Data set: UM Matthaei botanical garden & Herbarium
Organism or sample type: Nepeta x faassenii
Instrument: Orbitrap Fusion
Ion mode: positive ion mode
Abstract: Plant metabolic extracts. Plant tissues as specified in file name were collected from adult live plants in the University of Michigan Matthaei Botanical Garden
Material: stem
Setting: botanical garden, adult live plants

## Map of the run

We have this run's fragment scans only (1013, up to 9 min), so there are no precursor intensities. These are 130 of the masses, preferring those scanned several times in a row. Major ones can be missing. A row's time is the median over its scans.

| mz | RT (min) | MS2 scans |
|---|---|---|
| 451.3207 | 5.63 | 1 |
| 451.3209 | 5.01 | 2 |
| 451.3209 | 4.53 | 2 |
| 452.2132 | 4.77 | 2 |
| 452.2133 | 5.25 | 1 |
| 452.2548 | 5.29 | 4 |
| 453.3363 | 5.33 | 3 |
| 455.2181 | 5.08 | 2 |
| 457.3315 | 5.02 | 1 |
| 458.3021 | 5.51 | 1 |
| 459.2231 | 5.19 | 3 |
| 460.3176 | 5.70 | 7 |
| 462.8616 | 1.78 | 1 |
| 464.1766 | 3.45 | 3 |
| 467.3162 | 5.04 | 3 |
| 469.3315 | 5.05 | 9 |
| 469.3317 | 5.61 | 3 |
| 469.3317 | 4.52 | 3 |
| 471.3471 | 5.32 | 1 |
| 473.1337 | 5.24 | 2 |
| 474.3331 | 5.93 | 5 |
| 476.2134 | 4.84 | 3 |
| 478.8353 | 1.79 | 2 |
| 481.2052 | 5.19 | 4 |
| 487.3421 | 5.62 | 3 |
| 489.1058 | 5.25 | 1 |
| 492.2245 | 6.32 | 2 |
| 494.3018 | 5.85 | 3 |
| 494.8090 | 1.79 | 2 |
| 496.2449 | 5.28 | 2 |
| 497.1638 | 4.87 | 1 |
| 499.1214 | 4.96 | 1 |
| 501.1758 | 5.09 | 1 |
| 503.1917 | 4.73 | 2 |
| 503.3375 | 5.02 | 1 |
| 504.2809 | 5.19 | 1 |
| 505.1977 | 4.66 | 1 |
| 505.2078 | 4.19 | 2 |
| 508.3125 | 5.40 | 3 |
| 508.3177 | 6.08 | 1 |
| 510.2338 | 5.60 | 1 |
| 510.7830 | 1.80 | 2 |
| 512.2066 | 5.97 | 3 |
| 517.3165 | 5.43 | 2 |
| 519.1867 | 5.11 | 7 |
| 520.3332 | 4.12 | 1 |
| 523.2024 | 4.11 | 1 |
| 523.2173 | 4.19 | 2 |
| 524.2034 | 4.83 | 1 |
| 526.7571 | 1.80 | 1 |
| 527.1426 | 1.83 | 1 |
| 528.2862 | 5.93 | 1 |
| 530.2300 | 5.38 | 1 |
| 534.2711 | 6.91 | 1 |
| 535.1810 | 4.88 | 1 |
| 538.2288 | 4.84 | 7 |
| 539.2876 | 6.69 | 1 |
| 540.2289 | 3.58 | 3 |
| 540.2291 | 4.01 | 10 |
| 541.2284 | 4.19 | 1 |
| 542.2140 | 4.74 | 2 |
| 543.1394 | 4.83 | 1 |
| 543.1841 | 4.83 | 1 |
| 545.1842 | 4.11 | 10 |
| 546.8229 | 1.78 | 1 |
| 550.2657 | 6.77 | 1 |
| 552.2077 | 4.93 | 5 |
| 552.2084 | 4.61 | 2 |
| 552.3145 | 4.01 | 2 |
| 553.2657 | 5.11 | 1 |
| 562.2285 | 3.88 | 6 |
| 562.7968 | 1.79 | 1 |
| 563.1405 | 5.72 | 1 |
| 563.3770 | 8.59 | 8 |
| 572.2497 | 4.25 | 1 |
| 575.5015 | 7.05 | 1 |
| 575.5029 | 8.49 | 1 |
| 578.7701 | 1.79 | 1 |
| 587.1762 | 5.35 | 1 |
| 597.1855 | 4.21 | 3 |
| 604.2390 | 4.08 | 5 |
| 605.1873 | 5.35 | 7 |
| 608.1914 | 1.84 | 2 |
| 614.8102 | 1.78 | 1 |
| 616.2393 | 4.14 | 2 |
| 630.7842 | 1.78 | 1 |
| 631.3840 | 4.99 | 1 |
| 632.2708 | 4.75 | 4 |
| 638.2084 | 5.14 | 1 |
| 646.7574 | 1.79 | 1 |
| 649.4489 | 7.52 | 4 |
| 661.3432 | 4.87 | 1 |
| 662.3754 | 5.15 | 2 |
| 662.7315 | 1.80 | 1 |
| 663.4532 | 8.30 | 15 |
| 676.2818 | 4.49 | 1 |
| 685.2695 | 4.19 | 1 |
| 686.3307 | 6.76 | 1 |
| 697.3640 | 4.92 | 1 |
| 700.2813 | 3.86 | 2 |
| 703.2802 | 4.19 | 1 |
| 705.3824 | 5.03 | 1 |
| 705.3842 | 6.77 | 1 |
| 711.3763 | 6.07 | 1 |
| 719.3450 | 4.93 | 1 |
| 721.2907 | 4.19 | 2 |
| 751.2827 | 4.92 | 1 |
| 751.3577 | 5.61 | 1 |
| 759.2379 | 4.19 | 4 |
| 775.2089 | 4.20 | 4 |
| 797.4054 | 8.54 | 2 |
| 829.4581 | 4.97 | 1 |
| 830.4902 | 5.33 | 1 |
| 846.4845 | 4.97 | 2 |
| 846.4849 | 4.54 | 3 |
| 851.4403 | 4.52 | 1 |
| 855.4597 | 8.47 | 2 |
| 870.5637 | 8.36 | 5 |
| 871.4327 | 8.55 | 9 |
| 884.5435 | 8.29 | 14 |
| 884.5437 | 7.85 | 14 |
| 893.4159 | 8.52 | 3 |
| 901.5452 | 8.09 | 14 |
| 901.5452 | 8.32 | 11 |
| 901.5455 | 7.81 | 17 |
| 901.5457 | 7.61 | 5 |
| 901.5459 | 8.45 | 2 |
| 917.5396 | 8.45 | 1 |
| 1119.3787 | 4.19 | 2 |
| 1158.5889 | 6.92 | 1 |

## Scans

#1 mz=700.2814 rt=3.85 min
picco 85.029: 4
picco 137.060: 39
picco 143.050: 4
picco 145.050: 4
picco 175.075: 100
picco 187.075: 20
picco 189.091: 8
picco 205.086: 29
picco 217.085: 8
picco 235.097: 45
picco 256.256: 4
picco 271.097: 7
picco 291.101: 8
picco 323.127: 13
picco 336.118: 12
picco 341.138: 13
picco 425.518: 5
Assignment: Putatively Pinoresinol diglucoside (C32H42O16, [M+NH4]+): COc1cc(C2OCC3C(c4ccc(OC5OC(CO)C(O)C(O)C5O)c(OC)c4)OCC23)ccc1OC1OC(CO)C(O)C(O)C1O A positional isomer or stereoisomer could give the same spectrum.
Assigned peaks: 85.029 C4H5O2+ | 137.060 C8H9O2+ | 143.050 C10H7O+ | 175.075 C11H11O2+ | 187.075 C12H11O2+ | 189.091 C12H13O2+ | 205.086 C12H13O3+ | 235.097 C13H15O4+ | 271.097 C16H15O4+ | 291.101 C19H15O3+ | 323.127 C20H19O4+ | 341.138 C20H21O5+

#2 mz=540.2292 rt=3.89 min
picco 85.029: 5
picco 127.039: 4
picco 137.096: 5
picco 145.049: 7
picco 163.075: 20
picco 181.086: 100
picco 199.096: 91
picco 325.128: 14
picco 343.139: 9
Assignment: C22H38NO14+; most likely C22H34O14 as [M+NH4]+. No structure assigned. (p = 0.99). Likely class: Prenol lipids.
Structure candidates for C22H34O14 [M+NH4]+, most likely first: 0.17 CC1CCC2C(C(=O)OC3OC(CO)C(O)C(O)C3O)=COC(OC3OC(CO)C(O)C(O)C3O)C12 | 0.11 CC1CCC2C(C(=O)O)=COC(OC3OC(COC4OC(CO)C(O)C(O)C4O)C(O)C(O)C3O)C12 | 0.72 none of these
Assigned peaks: 85.029 C4H5O2+ | 127.039 C6H7O3+ | 137.096 C9H13O+ | 145.049 C6H9O4+ | 163.075 C10H11O2+ | 181.086 C10H13O3+ | 199.096 C10H15O4+ | 343.139 C16H23O8+

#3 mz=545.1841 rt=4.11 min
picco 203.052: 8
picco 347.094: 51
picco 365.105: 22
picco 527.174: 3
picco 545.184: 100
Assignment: C22H34NaO14+; most likely C22H34O14 as [M+Na]+. No structure assigned. (p = 1.00).
Structure candidates for C22H34O14 [M+Na]+, most likely first: 0.25 CC1CCC2C(C(=O)O)=COC(OC3OC(COC4OC(CO)C(O)C(O)C4O)C(O)C(O)C3O)C12 | 0.04 CC1CCC2C(C(=O)O)=COC(OC3OC(CO)C(O)C(OC4OC(CO)C(O)C(O)C4O)C3O)C12 (in silico) | 0.71 none of these
Assigned peaks: 203.052 C6H12NaO6+ | 347.094 C12H20NaO10+ | 365.105 C12H22NaO11+ | 527.174 C22H32NaO13+ loss of H2O | 545.184 C22H34NaO14+ (precursor)

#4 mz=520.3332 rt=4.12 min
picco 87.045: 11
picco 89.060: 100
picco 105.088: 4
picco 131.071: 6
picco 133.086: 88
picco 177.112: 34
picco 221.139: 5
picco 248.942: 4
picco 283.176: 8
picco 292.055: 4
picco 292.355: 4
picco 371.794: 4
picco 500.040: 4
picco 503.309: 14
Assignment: Neutral formula C22H46O12 ([M+NH4]+); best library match undecaethylene glycol, SMILES OCCOCCOCCOCCOCCOCCOCCOCCOCCOCCOCCO. Compound class: Organooxygen compounds.
Assigned peaks: 87.045 C4H7O2+ | 89.060 C4H9O2+ | 131.071 C6H11O3+ | 133.086 C6H13O3+ | 177.112 C8H17O4+ | 221.139 C10H21O5+ | 503.309 C22H47O12+ loss of NH3

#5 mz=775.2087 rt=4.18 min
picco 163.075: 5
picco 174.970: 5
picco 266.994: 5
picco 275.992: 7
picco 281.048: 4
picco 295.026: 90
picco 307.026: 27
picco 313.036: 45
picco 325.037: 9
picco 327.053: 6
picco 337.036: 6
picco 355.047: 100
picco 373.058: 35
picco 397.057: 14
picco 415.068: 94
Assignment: C36H39O19+; most likely C36H38O19 as [M+H]+. No structure assigned. A better scan would help confirm this. (p = 0.82).
Assigned peaks: 163.075 C10H11O2+ | 355.047 C18H11O8+ | 397.057 C20H13O9+ | 415.068 C20H15O10+

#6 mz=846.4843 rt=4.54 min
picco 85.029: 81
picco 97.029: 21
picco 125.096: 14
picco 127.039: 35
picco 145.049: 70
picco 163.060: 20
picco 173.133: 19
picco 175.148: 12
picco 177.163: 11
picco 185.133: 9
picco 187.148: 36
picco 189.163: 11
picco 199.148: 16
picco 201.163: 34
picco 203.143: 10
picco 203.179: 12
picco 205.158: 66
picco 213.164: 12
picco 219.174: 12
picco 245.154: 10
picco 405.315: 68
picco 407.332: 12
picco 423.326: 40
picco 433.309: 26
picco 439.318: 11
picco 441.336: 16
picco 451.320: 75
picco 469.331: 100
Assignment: C42H72NO16+; most likely C42H68O16 as [M+NH4]+. No structure assigned. (p = 1.00). Likely class: Prenol lipids.
Assigned peaks: 85.029 C4H5O2+ | 97.029 C5H5O2+ | 125.096 C8H13O+ | 127.039 C6H7O3+ | 145.049 C6H9O4+ | 163.060 C6H11O5+ | 173.133 C13H17+ | 175.148 C13H19+ | 177.163 C13H21+ | 185.133 C14H17+ | 187.148 C14H19+ | 189.163 C14H21+ | 199.148 C15H19+ | 201.163 C15H21+ | 203.143 C14H19O+ | 203.179 C15H23+ | 205.158 C14H21O+ | 213.164 C16H21+ | 219.174 C15H23O+ | 245.154 C16H21O2+ | 405.315 C29H41O+ | 407.332 C29H43O+ | 423.326 C29H43O2+ | 433.309 C30H41O2+ | 441.336 C29H45O3+ | 451.320 C30H43O3+ | 469.331 C30H45O4+

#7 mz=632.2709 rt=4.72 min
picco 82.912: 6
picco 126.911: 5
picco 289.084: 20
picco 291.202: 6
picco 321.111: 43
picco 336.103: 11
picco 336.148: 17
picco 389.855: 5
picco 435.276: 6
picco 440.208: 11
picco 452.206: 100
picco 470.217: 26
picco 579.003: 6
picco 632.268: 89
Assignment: C32H42NO12+; most likely C32H41NO12 as [M+H]+. No structure assigned. (p = 0.86).
Assigned peaks: 321.111 C20H17O4+ | 336.103 C23H14NO2+ | 440.208 C25H30NO6+ | 452.206 C26H30NO6+ | 470.217 C26H32NO7+ | 632.268 C32H42NO12+ (precursor)

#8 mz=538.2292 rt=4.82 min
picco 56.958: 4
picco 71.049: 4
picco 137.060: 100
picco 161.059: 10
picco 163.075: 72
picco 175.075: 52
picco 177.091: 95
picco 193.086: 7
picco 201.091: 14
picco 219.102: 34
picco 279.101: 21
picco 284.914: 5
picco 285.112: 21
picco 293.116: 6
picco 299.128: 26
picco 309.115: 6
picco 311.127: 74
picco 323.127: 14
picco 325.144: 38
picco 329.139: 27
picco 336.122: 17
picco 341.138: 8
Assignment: C26H36NO11+; most likely C26H32O11 as [M+NH4]+. No structure assigned. (p = 0.99).
Structure candidates for C26H32O11 [M+NH4]+, most likely first: 0.19 Dehydrodiconiferyl alcohol 4-O-beta-D-glucopyranoside, COc1cc(C2Oc3c(OC)cc(C=CCO)cc3C2CO)ccc1OC1OC(CO)C(O)C(O)C1O | 0.81 none of these
Assigned peaks: 71.049 C4H7O+ | 137.060 C8H9O2+ | 161.059 C10H9O2+ | 163.075 C10H11O2+ | 175.075 C11H11O2+ | 177.091 C11H13O2+ | 193.086 C11H13O3+ | 201.091 C13H13O2+ | 219.102 C13H15O3+ | 279.101 C18H15O3+ | 285.112 C17H17O4+ | 293.116 C19H17O3+ | 299.128 C18H19O4+ | 311.127 C19H19O4+ | 325.144 C20H21O4+ | 329.139 C19H21O5+ | 336.122 C17H20O7+• | 341.138 C20H21O5+

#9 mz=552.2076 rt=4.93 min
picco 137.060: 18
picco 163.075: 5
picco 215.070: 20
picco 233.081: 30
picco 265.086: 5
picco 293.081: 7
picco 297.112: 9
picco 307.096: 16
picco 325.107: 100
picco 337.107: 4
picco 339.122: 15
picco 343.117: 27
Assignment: C26H34NO12+; most likely C26H30O12 as [M+NH4]+. No structure assigned. (p = 0.99).
Assigned peaks: 137.060 C8H9O2+ | 163.075 C10H11O2+ | 215.070 C13H11O3+ | 233.081 C13H13O4+ | 265.086 C17H13O3+ | 293.081 C18H13O4+ | 297.112 C18H17O4+ | 325.107 C19H17O5+ | 339.122 C20H19O5+ | 343.117 C19H19O6+

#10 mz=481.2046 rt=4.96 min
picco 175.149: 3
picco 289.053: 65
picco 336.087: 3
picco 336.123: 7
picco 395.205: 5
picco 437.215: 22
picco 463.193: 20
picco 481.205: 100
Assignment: C22H34NaO10+; most likely C22H34O10 as [M+Na]+. No structure assigned. (p = 0.96).
Structure candidates for C22H34O10 [M+Na]+, most likely first: 0.10 CC1=CC(O)CC(C)(C)C1C=CC(C)OC1OC(COC(=O)CC(=O)O)C(O)C(O)C1O (in silico) | 0.04 CC1=C(C=CC(C)O)C(C)(C)CC(OC2OC(COC(=O)CC(=O)O)C(O)C(O)C2O)C1 (in silico) | 0.86 none of these
Assigned peaks: 175.149 C13H19+ | 289.053 C9H14NaO9+ | 395.205 C19H32NaO7+ loss of C3H2O3 | 437.215 C21H34NaO8+ loss of CO2 | 463.193 C22H32NaO9+ loss of H2O | 481.205 C22H34NaO10+ (precursor)

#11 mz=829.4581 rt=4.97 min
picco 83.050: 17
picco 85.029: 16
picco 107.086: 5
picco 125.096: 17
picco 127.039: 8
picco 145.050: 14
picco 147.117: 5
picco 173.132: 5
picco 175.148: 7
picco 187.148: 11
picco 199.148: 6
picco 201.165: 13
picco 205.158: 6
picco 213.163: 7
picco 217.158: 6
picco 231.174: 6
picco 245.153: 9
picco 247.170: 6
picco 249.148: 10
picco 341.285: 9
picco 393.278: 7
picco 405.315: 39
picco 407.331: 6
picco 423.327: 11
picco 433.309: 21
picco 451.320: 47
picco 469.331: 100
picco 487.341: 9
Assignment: [M+H]+ of C42H68O16; a weak lead is CC1(C)CCC2(C(=O)OC3OC(CO)C(O)C(O)C3O)CCC3(C)C(=CCC4C5(C)CC(O)C(OC6OC(CO)C(O)C(O)C6O)C(C)(CO)C5CCC43C)C2C1O or something close to it. (p = 0.52).
Assigned peaks: 83.050 C5H7O+ | 85.029 C4H5O2+ | 107.086 C8H11+ | 125.096 C8H13O+ | 127.039 C6H7O3+ | 145.050 C6H9O4+ | 147.117 C11H15+ | 173.132 C13H17+ | 175.148 C13H19+ | 187.148 C14H19+ | 199.148 C15H19+ | 201.165 C15H21+ | 205.158 C14H21O+ | 213.163 C16H21+ | 217.158 C15H21O+ | 231.174 C16H23O+ | 245.153 C16H21O2+ | 247.170 C16H23O2+ | 249.148 C15H21O3+ | 341.285 C24H37O+ | 393.278 C27H37O2+ | 405.315 C29H41O+ | 407.331 C29H43O+ | 423.327 C29H43O2+ | 433.309 C30H41O2+ | 451.320 C30H43O3+ | 469.331 C30H45O4+ | 487.341 C30H47O5+

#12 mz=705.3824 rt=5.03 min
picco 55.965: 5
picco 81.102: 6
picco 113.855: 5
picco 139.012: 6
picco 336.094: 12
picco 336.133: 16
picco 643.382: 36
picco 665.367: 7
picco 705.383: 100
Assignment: [M+Na]+ of C36H58O12; a weak lead is 3-O-beta-D-Glucopyranosylplatycodigenin, CC1(C)CCC2(C(=O)O)C(O)CC3(C)C(=CCC4C5(C)CC(O)C(OC6OC(CO)C(O)C(O)C6O)C(CO)(CO)C5CCC43C)C2C1 or something close to it. (p = 0.57).
Structure candidates for C36H58O12 [M+Na]+, most likely first: 0.27 3-O-beta-D-Glucopyranosylplatycodigenin, CC1(C)CCC2(C(=O)O)C(O)CC3(C)C(=CCC4C5(C)CC(O)C(OC6OC(CO)C(O)C(O)C6O)C(CO)(CO)C5CCC43C)C2C1 | 0.73 none of these
Assigned peaks: 643.382 C35H56NaO9+ loss of CH2O3 | 705.383 C36H58NaO12+ (precursor)

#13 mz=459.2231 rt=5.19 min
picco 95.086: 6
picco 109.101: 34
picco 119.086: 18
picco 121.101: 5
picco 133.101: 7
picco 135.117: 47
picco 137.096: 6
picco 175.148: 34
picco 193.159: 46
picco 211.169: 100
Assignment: This mass peaks at the same time as that of scan 10, and the two masses fit one molecule, C22H34O10, as [M+Na]+ there and [M+H]+ here. [M+H]+ of C22H34O10; a weak lead is CC1=CC(=O)CC(C)(C)C1CCC(C)OC1OC(COC(=O)CC(=O)O)C(O)C(O)C1O or something close to it. (p = 0.70).
Assigned peaks: 95.086 C7H11+ | 109.101 C8H13+ | 119.086 C9H11+ | 121.101 C9H13+ | 133.101 C10H13+ | 135.117 C10H15+ | 137.096 C9H13O+ | 175.148 C13H19+ | 193.159 C13H21O+ | 211.169 C13H23O2+

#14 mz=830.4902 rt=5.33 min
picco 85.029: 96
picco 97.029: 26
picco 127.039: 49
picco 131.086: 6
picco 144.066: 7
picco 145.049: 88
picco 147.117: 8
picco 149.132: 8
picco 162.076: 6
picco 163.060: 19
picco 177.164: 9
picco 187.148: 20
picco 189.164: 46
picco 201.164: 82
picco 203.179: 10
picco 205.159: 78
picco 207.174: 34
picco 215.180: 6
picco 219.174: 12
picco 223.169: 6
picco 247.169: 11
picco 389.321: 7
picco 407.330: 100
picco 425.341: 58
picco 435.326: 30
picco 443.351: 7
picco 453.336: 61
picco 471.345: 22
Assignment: [M+NH4]+ of C42H68O15; a weak lead is CC1(C)CCC2(C(=O)OC3OC(CO)C(O)C(O)C3OC3OC(CO)C(O)C(O)C3O)CCC3(C)C(=CCC4C5(C)CC(O)C(O)C(C)(C)C5CCC43C)C2C1O or something close to it. (p = 0.52). Likely class: Prenol lipids.
Structure candidates for C42H68O15 [M+NH4]+, most likely first: 0.33 CC1(C)CCC2(C(=O)OC3OC(CO)C(O)C(O)C3OC3OC(CO)C(O)C(O)C3O)CCC3(C)C(=CCC4C5(C)CC(O)C(O)C(C)(C)C5CCC43C)C2C1O | 0.03 CC1(C)CCC2(C(=O)OC3OC(COC4OC(CO)C(O)C(O)C4O)C(O)C(O)C3O)CCC3(C)C(=CCC4C5(C)CC(O)C(O)C(C)(C)C5CCC43C)C2C1O | 0.64 none of these
Assigned peaks: 85.029 C4H5O2+ | 97.029 C5H5O2+ | 127.039 C6H7O3+ | 131.086 C10H11+ | 145.049 C6H9O4+ | 147.117 C11H15+ | 149.132 C11H17+ | 162.076 C6H12NO4+ | 163.060 C6H11O5+ | 177.164 C13H21+ | 187.148 C14H19+ | 189.164 C14H21+ | 201.164 C15H21+ | 203.179 C15H23+ | 205.159 C14H21O+ | 207.174 C14H23O+ | 215.180 C16H23+ | 219.174 C15H23O+ | 223.169 C14H23O2+ | 247.169 C16H23O2+ | 389.321 C29H41+ | 407.330 C29H43O+ | 425.341 C29H45O2+ | 435.326 C30H43O2+ | 443.351 C29H47O3+ | 453.336 C30H45O3+ | 471.345 C30H47O4+

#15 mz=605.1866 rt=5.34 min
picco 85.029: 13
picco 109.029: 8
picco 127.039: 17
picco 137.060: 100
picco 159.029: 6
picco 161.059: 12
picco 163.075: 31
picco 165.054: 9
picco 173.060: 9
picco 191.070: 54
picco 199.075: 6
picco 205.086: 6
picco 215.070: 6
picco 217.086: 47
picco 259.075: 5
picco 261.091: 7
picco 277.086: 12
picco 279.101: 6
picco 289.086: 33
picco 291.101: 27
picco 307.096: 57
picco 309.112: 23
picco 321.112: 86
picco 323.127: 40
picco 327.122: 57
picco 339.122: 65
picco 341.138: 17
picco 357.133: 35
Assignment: C29H33O14+; most likely C29H32O14 as [M+H]+. No structure assigned. (p = 0.83).
Assigned peaks: 85.029 C4H5O2+ | 109.029 C6H5O2+ | 127.039 C6H7O3+ | 137.060 C8H9O2+ | 159.029 C6H7O5+ | 161.059 C10H9O2+ | 163.075 C10H11O2+ | 165.054 C9H9O3+ | 173.060 C11H9O2+ | 191.070 C11H11O3+ | 199.075 C13H11O2+ | 205.086 C12H13O3+ | 215.070 C13H11O3+ | 217.086 C13H13O3+ | 259.075 C18H11O2+ | 261.091 C18H13O2+ | 277.086 C18H13O3+ | 279.101 C18H15O3+ | 289.086 C19H13O3+ | 291.101 C19H15O3+ | 307.096 C19H15O4+ | 309.112 C19H17O4+ | 321.112 C20H17O4+ | 323.127 C20H19O4+ | 327.122 C19H19O5+ | 339.122 C20H19O5+ | 341.138 C20H21O5+ | 357.133 C20H21O6+

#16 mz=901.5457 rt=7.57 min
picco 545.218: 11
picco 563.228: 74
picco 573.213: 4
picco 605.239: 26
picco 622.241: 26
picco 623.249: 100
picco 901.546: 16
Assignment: [M+H]+ of C55H72N4O7; a weak lead is C=CC1=C(C)C2=NC1=CC1=NC(=C(CC)C1=CO)C=c1[nH]c3c(c1C)C(=O)C(O)(C(=O)OC)C=3C1=NC(=C2)C(C)C1CCC(=O)OCC=C(C)CCCC(C)CCCC(C)CCCC(C)C or something close to it. (p = 0.51).
Assigned peaks: 545.218 C33H29N4O4+ | 563.228 C33H31N4O5+ | 573.213 C34H29N4O5+ | 605.239 C35H33N4O6+ | 622.241 C35H34N4O7+• | 623.249 C35H35N4O7+ | 901.546 C55H73N4O7+ (precursor)

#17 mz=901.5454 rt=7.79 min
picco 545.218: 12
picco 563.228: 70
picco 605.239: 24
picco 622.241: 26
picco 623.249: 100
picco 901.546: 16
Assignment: [M+H]+ of C55H72N4O7; a weak lead is C=CC1=C(C)C2=NC1=CC1=NC(=C(CC)C1=CO)C=c1[nH]c3c(c1C)C(=O)C(O)(C(=O)OC)C=3C1=NC(=C2)C(C)C1CCC(=O)OCC=C(C)CCCC(C)CCCC(C)CCCC(C)C or something close to it. (p = 0.51).
Assigned peaks: 545.218 C33H29N4O4+ | 563.228 C33H31N4O5+ | 605.239 C35H33N4O6+ | 622.241 C35H34N4O7+• | 623.249 C35H35N4O7+ | 901.546 C55H73N4O7+ (precursor)

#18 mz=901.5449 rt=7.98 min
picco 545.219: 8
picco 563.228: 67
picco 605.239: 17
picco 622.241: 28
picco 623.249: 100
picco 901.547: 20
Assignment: [M+H]+ of C55H72N4O7; a weak lead is C=CC1=C(C)C2=NC1=CC1=NC(=C(CC)C1=CO)C=c1[nH]c3c(c1C)C(=O)C(O)(C(=O)OC)C=3C1=NC(=C2)C(C)C1CCC(=O)OCC=C(C)CCCC(C)CCCC(C)CCCC(C)C or something close to it. (p = 0.51).
Assigned peaks: 545.219 C33H29N4O4+ | 563.228 C33H31N4O5+ | 605.239 C35H33N4O6+ | 622.241 C35H34N4O7+• | 623.249 C35H35N4O7+ | 901.547 C55H73N4O7+ (precursor)

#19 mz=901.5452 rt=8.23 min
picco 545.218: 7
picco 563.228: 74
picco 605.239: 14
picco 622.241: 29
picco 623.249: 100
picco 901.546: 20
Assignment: [M+H]+ of C55H72N4O7; a weak lead is C=CC1=C(C)C2=NC1=CC1=NC(=C(CC)C1=CO)C=c1[nH]c3c(c1C)C(=O)C(O)(C(=O)OC)C=3C1=NC(=C2)C(C)C1CCC(=O)OCC=C(C)CCCC(C)CCCC(C)CCCC(C)C or something close to it. (p = 0.51).
Assigned peaks: 545.218 C33H29N4O4+ | 563.228 C33H31N4O5+ | 605.239 C35H33N4O6+ | 622.241 C35H34N4O7+• | 623.249 C35H35N4O7+ | 901.546 C55H73N4O7+ (precursor)

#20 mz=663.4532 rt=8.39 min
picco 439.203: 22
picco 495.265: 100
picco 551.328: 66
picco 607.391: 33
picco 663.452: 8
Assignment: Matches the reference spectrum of Tris(2,4-di-tert-butylphenyl)phosphate. Formula C42H63O4P, ion [M+H]+, structure CC(C)(C)c1ccc(OP(=O)(Oc2ccc(C(C)(C)C)cc2C(C)(C)C)Oc2ccc(C(C)(C)C)cc2C(C)(C)C)c(C(C)(C)C)c1. (Organic acids and derivatives > Organic phosphoric acids and derivatives).
Assigned peaks: 439.203 C26H32O4P+ | 495.265 C30H40O4P+ | 551.328 C34H48O4P+ | 607.391 C38H56O4P+ loss of C4H8 | 663.452 C42H64O4P+ (precursor)

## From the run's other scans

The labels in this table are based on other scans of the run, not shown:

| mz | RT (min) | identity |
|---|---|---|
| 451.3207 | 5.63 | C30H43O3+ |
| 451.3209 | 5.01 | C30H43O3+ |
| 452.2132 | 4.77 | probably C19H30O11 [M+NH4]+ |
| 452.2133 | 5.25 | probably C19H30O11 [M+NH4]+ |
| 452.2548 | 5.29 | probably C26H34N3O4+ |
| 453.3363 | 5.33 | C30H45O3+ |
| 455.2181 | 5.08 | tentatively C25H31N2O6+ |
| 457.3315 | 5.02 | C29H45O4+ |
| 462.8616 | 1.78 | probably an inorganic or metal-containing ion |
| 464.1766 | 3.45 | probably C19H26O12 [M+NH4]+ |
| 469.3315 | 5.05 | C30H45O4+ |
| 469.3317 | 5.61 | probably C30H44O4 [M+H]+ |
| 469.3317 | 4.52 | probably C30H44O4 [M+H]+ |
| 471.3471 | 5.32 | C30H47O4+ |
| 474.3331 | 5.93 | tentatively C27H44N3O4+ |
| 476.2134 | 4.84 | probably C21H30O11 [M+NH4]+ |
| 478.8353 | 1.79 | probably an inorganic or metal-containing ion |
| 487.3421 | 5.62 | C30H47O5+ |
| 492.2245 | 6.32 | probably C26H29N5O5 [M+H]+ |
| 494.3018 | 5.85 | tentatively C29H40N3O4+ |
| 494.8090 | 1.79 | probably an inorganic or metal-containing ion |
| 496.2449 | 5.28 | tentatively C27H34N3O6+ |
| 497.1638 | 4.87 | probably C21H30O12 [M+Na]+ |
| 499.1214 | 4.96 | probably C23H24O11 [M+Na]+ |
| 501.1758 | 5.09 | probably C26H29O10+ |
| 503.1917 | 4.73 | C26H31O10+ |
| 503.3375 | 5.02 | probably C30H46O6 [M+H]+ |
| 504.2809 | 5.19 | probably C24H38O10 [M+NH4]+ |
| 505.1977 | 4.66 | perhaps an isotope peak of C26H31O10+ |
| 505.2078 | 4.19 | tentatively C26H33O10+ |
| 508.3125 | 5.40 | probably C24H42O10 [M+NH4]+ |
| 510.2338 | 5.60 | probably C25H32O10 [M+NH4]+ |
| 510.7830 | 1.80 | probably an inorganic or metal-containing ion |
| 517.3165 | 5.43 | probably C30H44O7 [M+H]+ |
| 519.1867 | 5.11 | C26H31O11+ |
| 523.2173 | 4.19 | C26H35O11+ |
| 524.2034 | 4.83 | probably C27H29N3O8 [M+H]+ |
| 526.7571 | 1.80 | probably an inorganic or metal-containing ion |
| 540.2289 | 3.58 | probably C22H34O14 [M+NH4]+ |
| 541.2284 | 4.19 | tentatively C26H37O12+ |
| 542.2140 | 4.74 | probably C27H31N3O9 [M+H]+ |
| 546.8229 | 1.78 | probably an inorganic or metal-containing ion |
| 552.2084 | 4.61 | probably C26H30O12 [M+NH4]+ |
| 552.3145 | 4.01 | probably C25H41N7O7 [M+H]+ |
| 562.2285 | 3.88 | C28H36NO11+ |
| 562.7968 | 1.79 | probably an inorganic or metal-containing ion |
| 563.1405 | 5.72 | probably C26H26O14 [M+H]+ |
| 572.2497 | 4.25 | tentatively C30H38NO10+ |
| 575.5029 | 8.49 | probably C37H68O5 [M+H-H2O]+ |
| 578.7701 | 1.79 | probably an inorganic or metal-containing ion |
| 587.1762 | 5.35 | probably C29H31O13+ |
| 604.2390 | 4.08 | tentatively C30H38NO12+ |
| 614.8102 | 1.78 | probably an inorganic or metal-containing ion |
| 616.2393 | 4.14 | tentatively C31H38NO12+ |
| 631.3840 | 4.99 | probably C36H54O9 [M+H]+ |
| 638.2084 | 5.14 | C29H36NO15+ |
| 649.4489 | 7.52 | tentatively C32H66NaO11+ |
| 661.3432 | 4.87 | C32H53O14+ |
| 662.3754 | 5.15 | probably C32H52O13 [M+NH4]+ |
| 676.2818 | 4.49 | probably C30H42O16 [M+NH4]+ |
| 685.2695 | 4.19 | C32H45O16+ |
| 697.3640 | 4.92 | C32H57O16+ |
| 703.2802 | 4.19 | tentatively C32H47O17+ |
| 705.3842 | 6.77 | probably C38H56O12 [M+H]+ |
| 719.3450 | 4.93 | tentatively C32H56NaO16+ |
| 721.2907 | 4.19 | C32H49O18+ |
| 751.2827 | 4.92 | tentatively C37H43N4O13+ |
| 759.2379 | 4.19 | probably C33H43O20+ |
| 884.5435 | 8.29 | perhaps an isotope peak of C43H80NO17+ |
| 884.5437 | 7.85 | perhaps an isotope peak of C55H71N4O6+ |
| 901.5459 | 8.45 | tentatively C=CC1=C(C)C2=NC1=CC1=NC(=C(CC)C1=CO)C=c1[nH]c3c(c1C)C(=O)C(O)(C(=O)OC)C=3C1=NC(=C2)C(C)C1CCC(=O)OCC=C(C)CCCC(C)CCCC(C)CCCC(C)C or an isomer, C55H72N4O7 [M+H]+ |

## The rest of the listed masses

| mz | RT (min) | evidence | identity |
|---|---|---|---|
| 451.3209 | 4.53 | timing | probably [M+H-H2O]+ of the molecule that gives 469.3317 (C30H44O4) |
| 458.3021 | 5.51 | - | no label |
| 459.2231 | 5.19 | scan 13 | tentatively CC1=CC(=O)CC(C)(C)C1CCC(C)OC1OC(COC(=O)CC(=O)O)C(O)C(O)C1O or an isomer, C22H34O10 [M+H]+ |
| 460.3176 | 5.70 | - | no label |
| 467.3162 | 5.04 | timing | probably [M+H-2H2O]+ of the molecule that gives 503.3375 (C30H46O6) |
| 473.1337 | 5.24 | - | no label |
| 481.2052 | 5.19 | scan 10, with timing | probably [M+Na]+ of the molecule that gives 459.2231 (C22H34O10) |
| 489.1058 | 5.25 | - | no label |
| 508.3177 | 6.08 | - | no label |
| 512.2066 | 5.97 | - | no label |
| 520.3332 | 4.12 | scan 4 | putatively undecaethylene glycol, C22H46O12 [M+NH4]+, usually a lab contaminant |
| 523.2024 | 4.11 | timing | probably [M+H]+ of the molecule that gives 545.1842 (C22H34O14) |
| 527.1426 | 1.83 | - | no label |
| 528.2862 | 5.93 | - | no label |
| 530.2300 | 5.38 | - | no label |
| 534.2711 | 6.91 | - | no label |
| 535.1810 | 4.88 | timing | probably [M+H]+ of the molecule that gives 552.2077 (C26H30O12) |
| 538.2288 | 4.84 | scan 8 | probably C26H32O11 [M+NH4]+ |
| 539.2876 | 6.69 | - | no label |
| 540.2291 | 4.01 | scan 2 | probably C22H34O14 [M+NH4]+ |
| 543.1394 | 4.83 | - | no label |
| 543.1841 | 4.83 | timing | probably [M+Na]+ of the molecule that gives 538.2288 (C26H32O11) |
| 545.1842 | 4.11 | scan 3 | probably C22H34O14 [M+Na]+ |
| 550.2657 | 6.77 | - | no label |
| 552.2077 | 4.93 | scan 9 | probably C26H30O12 [M+NH4]+ |
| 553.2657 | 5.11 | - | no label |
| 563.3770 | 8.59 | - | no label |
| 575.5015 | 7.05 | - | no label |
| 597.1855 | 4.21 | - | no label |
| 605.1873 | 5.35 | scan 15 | probably C29H32O14 [M+H]+ |
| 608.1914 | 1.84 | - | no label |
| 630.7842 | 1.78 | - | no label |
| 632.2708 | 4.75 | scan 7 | probably C32H41NO12 [M+H]+ |
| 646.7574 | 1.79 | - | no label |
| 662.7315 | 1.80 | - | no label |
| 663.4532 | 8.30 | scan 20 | putatively Tris(2,4-di-tert-butylphenyl)phosphate, C42H63O4P [M+H]+, usually a lab contaminant |
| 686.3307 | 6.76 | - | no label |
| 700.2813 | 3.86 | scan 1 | putatively Pinoresinol diglucoside or an isomer, C32H42O16 [M+NH4]+ |
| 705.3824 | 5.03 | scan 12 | tentatively 3-O-beta-D-Glucopyranosylplatycodigenin or an isomer, C36H58O12 [M+Na]+ |
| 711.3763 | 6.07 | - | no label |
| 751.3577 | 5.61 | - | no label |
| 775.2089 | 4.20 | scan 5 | probably C36H38O19 [M+H]+ |
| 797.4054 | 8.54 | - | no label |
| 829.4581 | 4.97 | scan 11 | tentatively CC1(C)CCC2(C(=O)OC3OC(CO)C(O)C(O)C3O)CCC3(C)C(=CCC4C5(C)CC(O)C(OC6OC(CO)C(O)C(O)C6O)C(C)(CO)C5CCC43C)C2C1O or an isomer, C42H68O16 [M+H]+ |
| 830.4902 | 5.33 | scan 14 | tentatively CC1(C)CCC2(C(=O)OC3OC(CO)C(O)C(O)C3OC3OC(CO)C(O)C(O)C3O)CCC3(C)C(=CCC4C5(C)CC(O)C(O)C(C)(C)C5CCC43C)C2C1O or an isomer, C42H68O15 [M+NH4]+ |
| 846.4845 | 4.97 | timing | probably [M+NH4]+ of the molecule that gives 829.4581 (C42H68O16) |
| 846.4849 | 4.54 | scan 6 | probably C42H68O16 [M+NH4]+ |
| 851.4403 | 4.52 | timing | probably [M+Na]+ of the molecule that gives 846.4849 (C42H68O16) |
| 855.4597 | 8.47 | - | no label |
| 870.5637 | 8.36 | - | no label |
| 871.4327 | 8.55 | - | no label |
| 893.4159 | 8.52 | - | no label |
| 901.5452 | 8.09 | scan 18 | tentatively C=CC1=C(C)C2=NC1=CC1=NC(=C(CC)C1=CO)C=c1[nH]c3c(c1C)C(=O)C(O)(C(=O)OC)C=3C1=NC(=C2)C(C)C1CCC(=O)OCC=C(C)CCCC(C)CCCC(C)CCCC(C)C or an isomer, C55H72N4O7 [M+H]+ |
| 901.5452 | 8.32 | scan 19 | tentatively C=CC1=C(C)C2=NC1=CC1=NC(=C(CC)C1=CO)C=c1[nH]c3c(c1C)C(=O)C(O)(C(=O)OC)C=3C1=NC(=C2)C(C)C1CCC(=O)OCC=C(C)CCCC(C)CCCC(C)CCCC(C)C or an isomer, C55H72N4O7 [M+H]+ |
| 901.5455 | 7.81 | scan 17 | tentatively C=CC1=C(C)C2=NC1=CC1=NC(=C(CC)C1=CO)C=c1[nH]c3c(c1C)C(=O)C(O)(C(=O)OC)C=3C1=NC(=C2)C(C)C1CCC(=O)OCC=C(C)CCCC(C)CCCC(C)CCCC(C)C or an isomer, C55H72N4O7 [M+H]+ |
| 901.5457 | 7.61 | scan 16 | tentatively C=CC1=C(C)C2=NC1=CC1=NC(=C(CC)C1=CO)C=c1[nH]c3c(c1C)C(=O)C(O)(C(=O)OC)C=3C1=NC(=C2)C(C)C1CCC(=O)OCC=C(C)CCCC(C)CCCC(C)CCCC(C)C or an isomer, C55H72N4O7 [M+H]+ |
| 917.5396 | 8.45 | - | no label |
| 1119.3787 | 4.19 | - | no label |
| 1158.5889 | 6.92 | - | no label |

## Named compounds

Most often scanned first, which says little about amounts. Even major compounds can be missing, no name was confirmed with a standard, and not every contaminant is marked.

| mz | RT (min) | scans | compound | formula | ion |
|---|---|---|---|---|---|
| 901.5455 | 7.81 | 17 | tentatively C=CC1=C(C)C2=NC1=CC1=NC(=C(CC)C1=CO)C=c1[nH]c3c(c1C)C(=O)C(O)(C(=O)OC)C=3C1=NC(=C2)C(C)C1CCC(=O)OCC=C(C)CCCC(C)CCCC(C)CCCC(C)C or an isomer | C55H72N4O7 | [M+H]+ |
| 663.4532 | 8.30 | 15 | putatively Tris(2,4-di-tert-butylphenyl)phosphate, usually a lab contaminant | C42H63O4P | [M+H]+ |
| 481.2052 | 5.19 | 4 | tentatively CC1=CC(=O)CC(C)(C)C1CCC(C)OC1OC(COC(=O)CC(=O)O)C(O)C(O)C1O or an isomer | C22H34O10 | probably [M+Na]+ |
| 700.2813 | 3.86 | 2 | putatively Pinoresinol diglucoside or an isomer | C32H42O16 | [M+NH4]+ |
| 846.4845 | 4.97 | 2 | tentatively CC1(C)CCC2(C(=O)OC3OC(CO)C(O)C(O)C3O)CCC3(C)C(=CCC4C5(C)CC(O)C(OC6OC(CO)C(O)C(O)C6O)C(C)(CO)C5CCC43C)C2C1O or an isomer | C42H68O16 | probably [M+NH4]+ |
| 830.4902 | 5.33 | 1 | tentatively CC1(C)CCC2(C(=O)OC3OC(CO)C(O)C(O)C3OC3OC(CO)C(O)C(O)C3O)CCC3(C)C(=CCC4C5(C)CC(O)C(O)C(C)(C)C5CCC43C)C2C1O or an isomer | C42H68O15 | [M+NH4]+ |
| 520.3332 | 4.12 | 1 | putatively undecaethylene glycol, usually a lab contaminant | C22H46O12 | [M+NH4]+ |
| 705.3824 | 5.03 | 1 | tentatively 3-O-beta-D-Glucopyranosylplatycodigenin or an isomer | C36H58O12 | [M+Na]+ |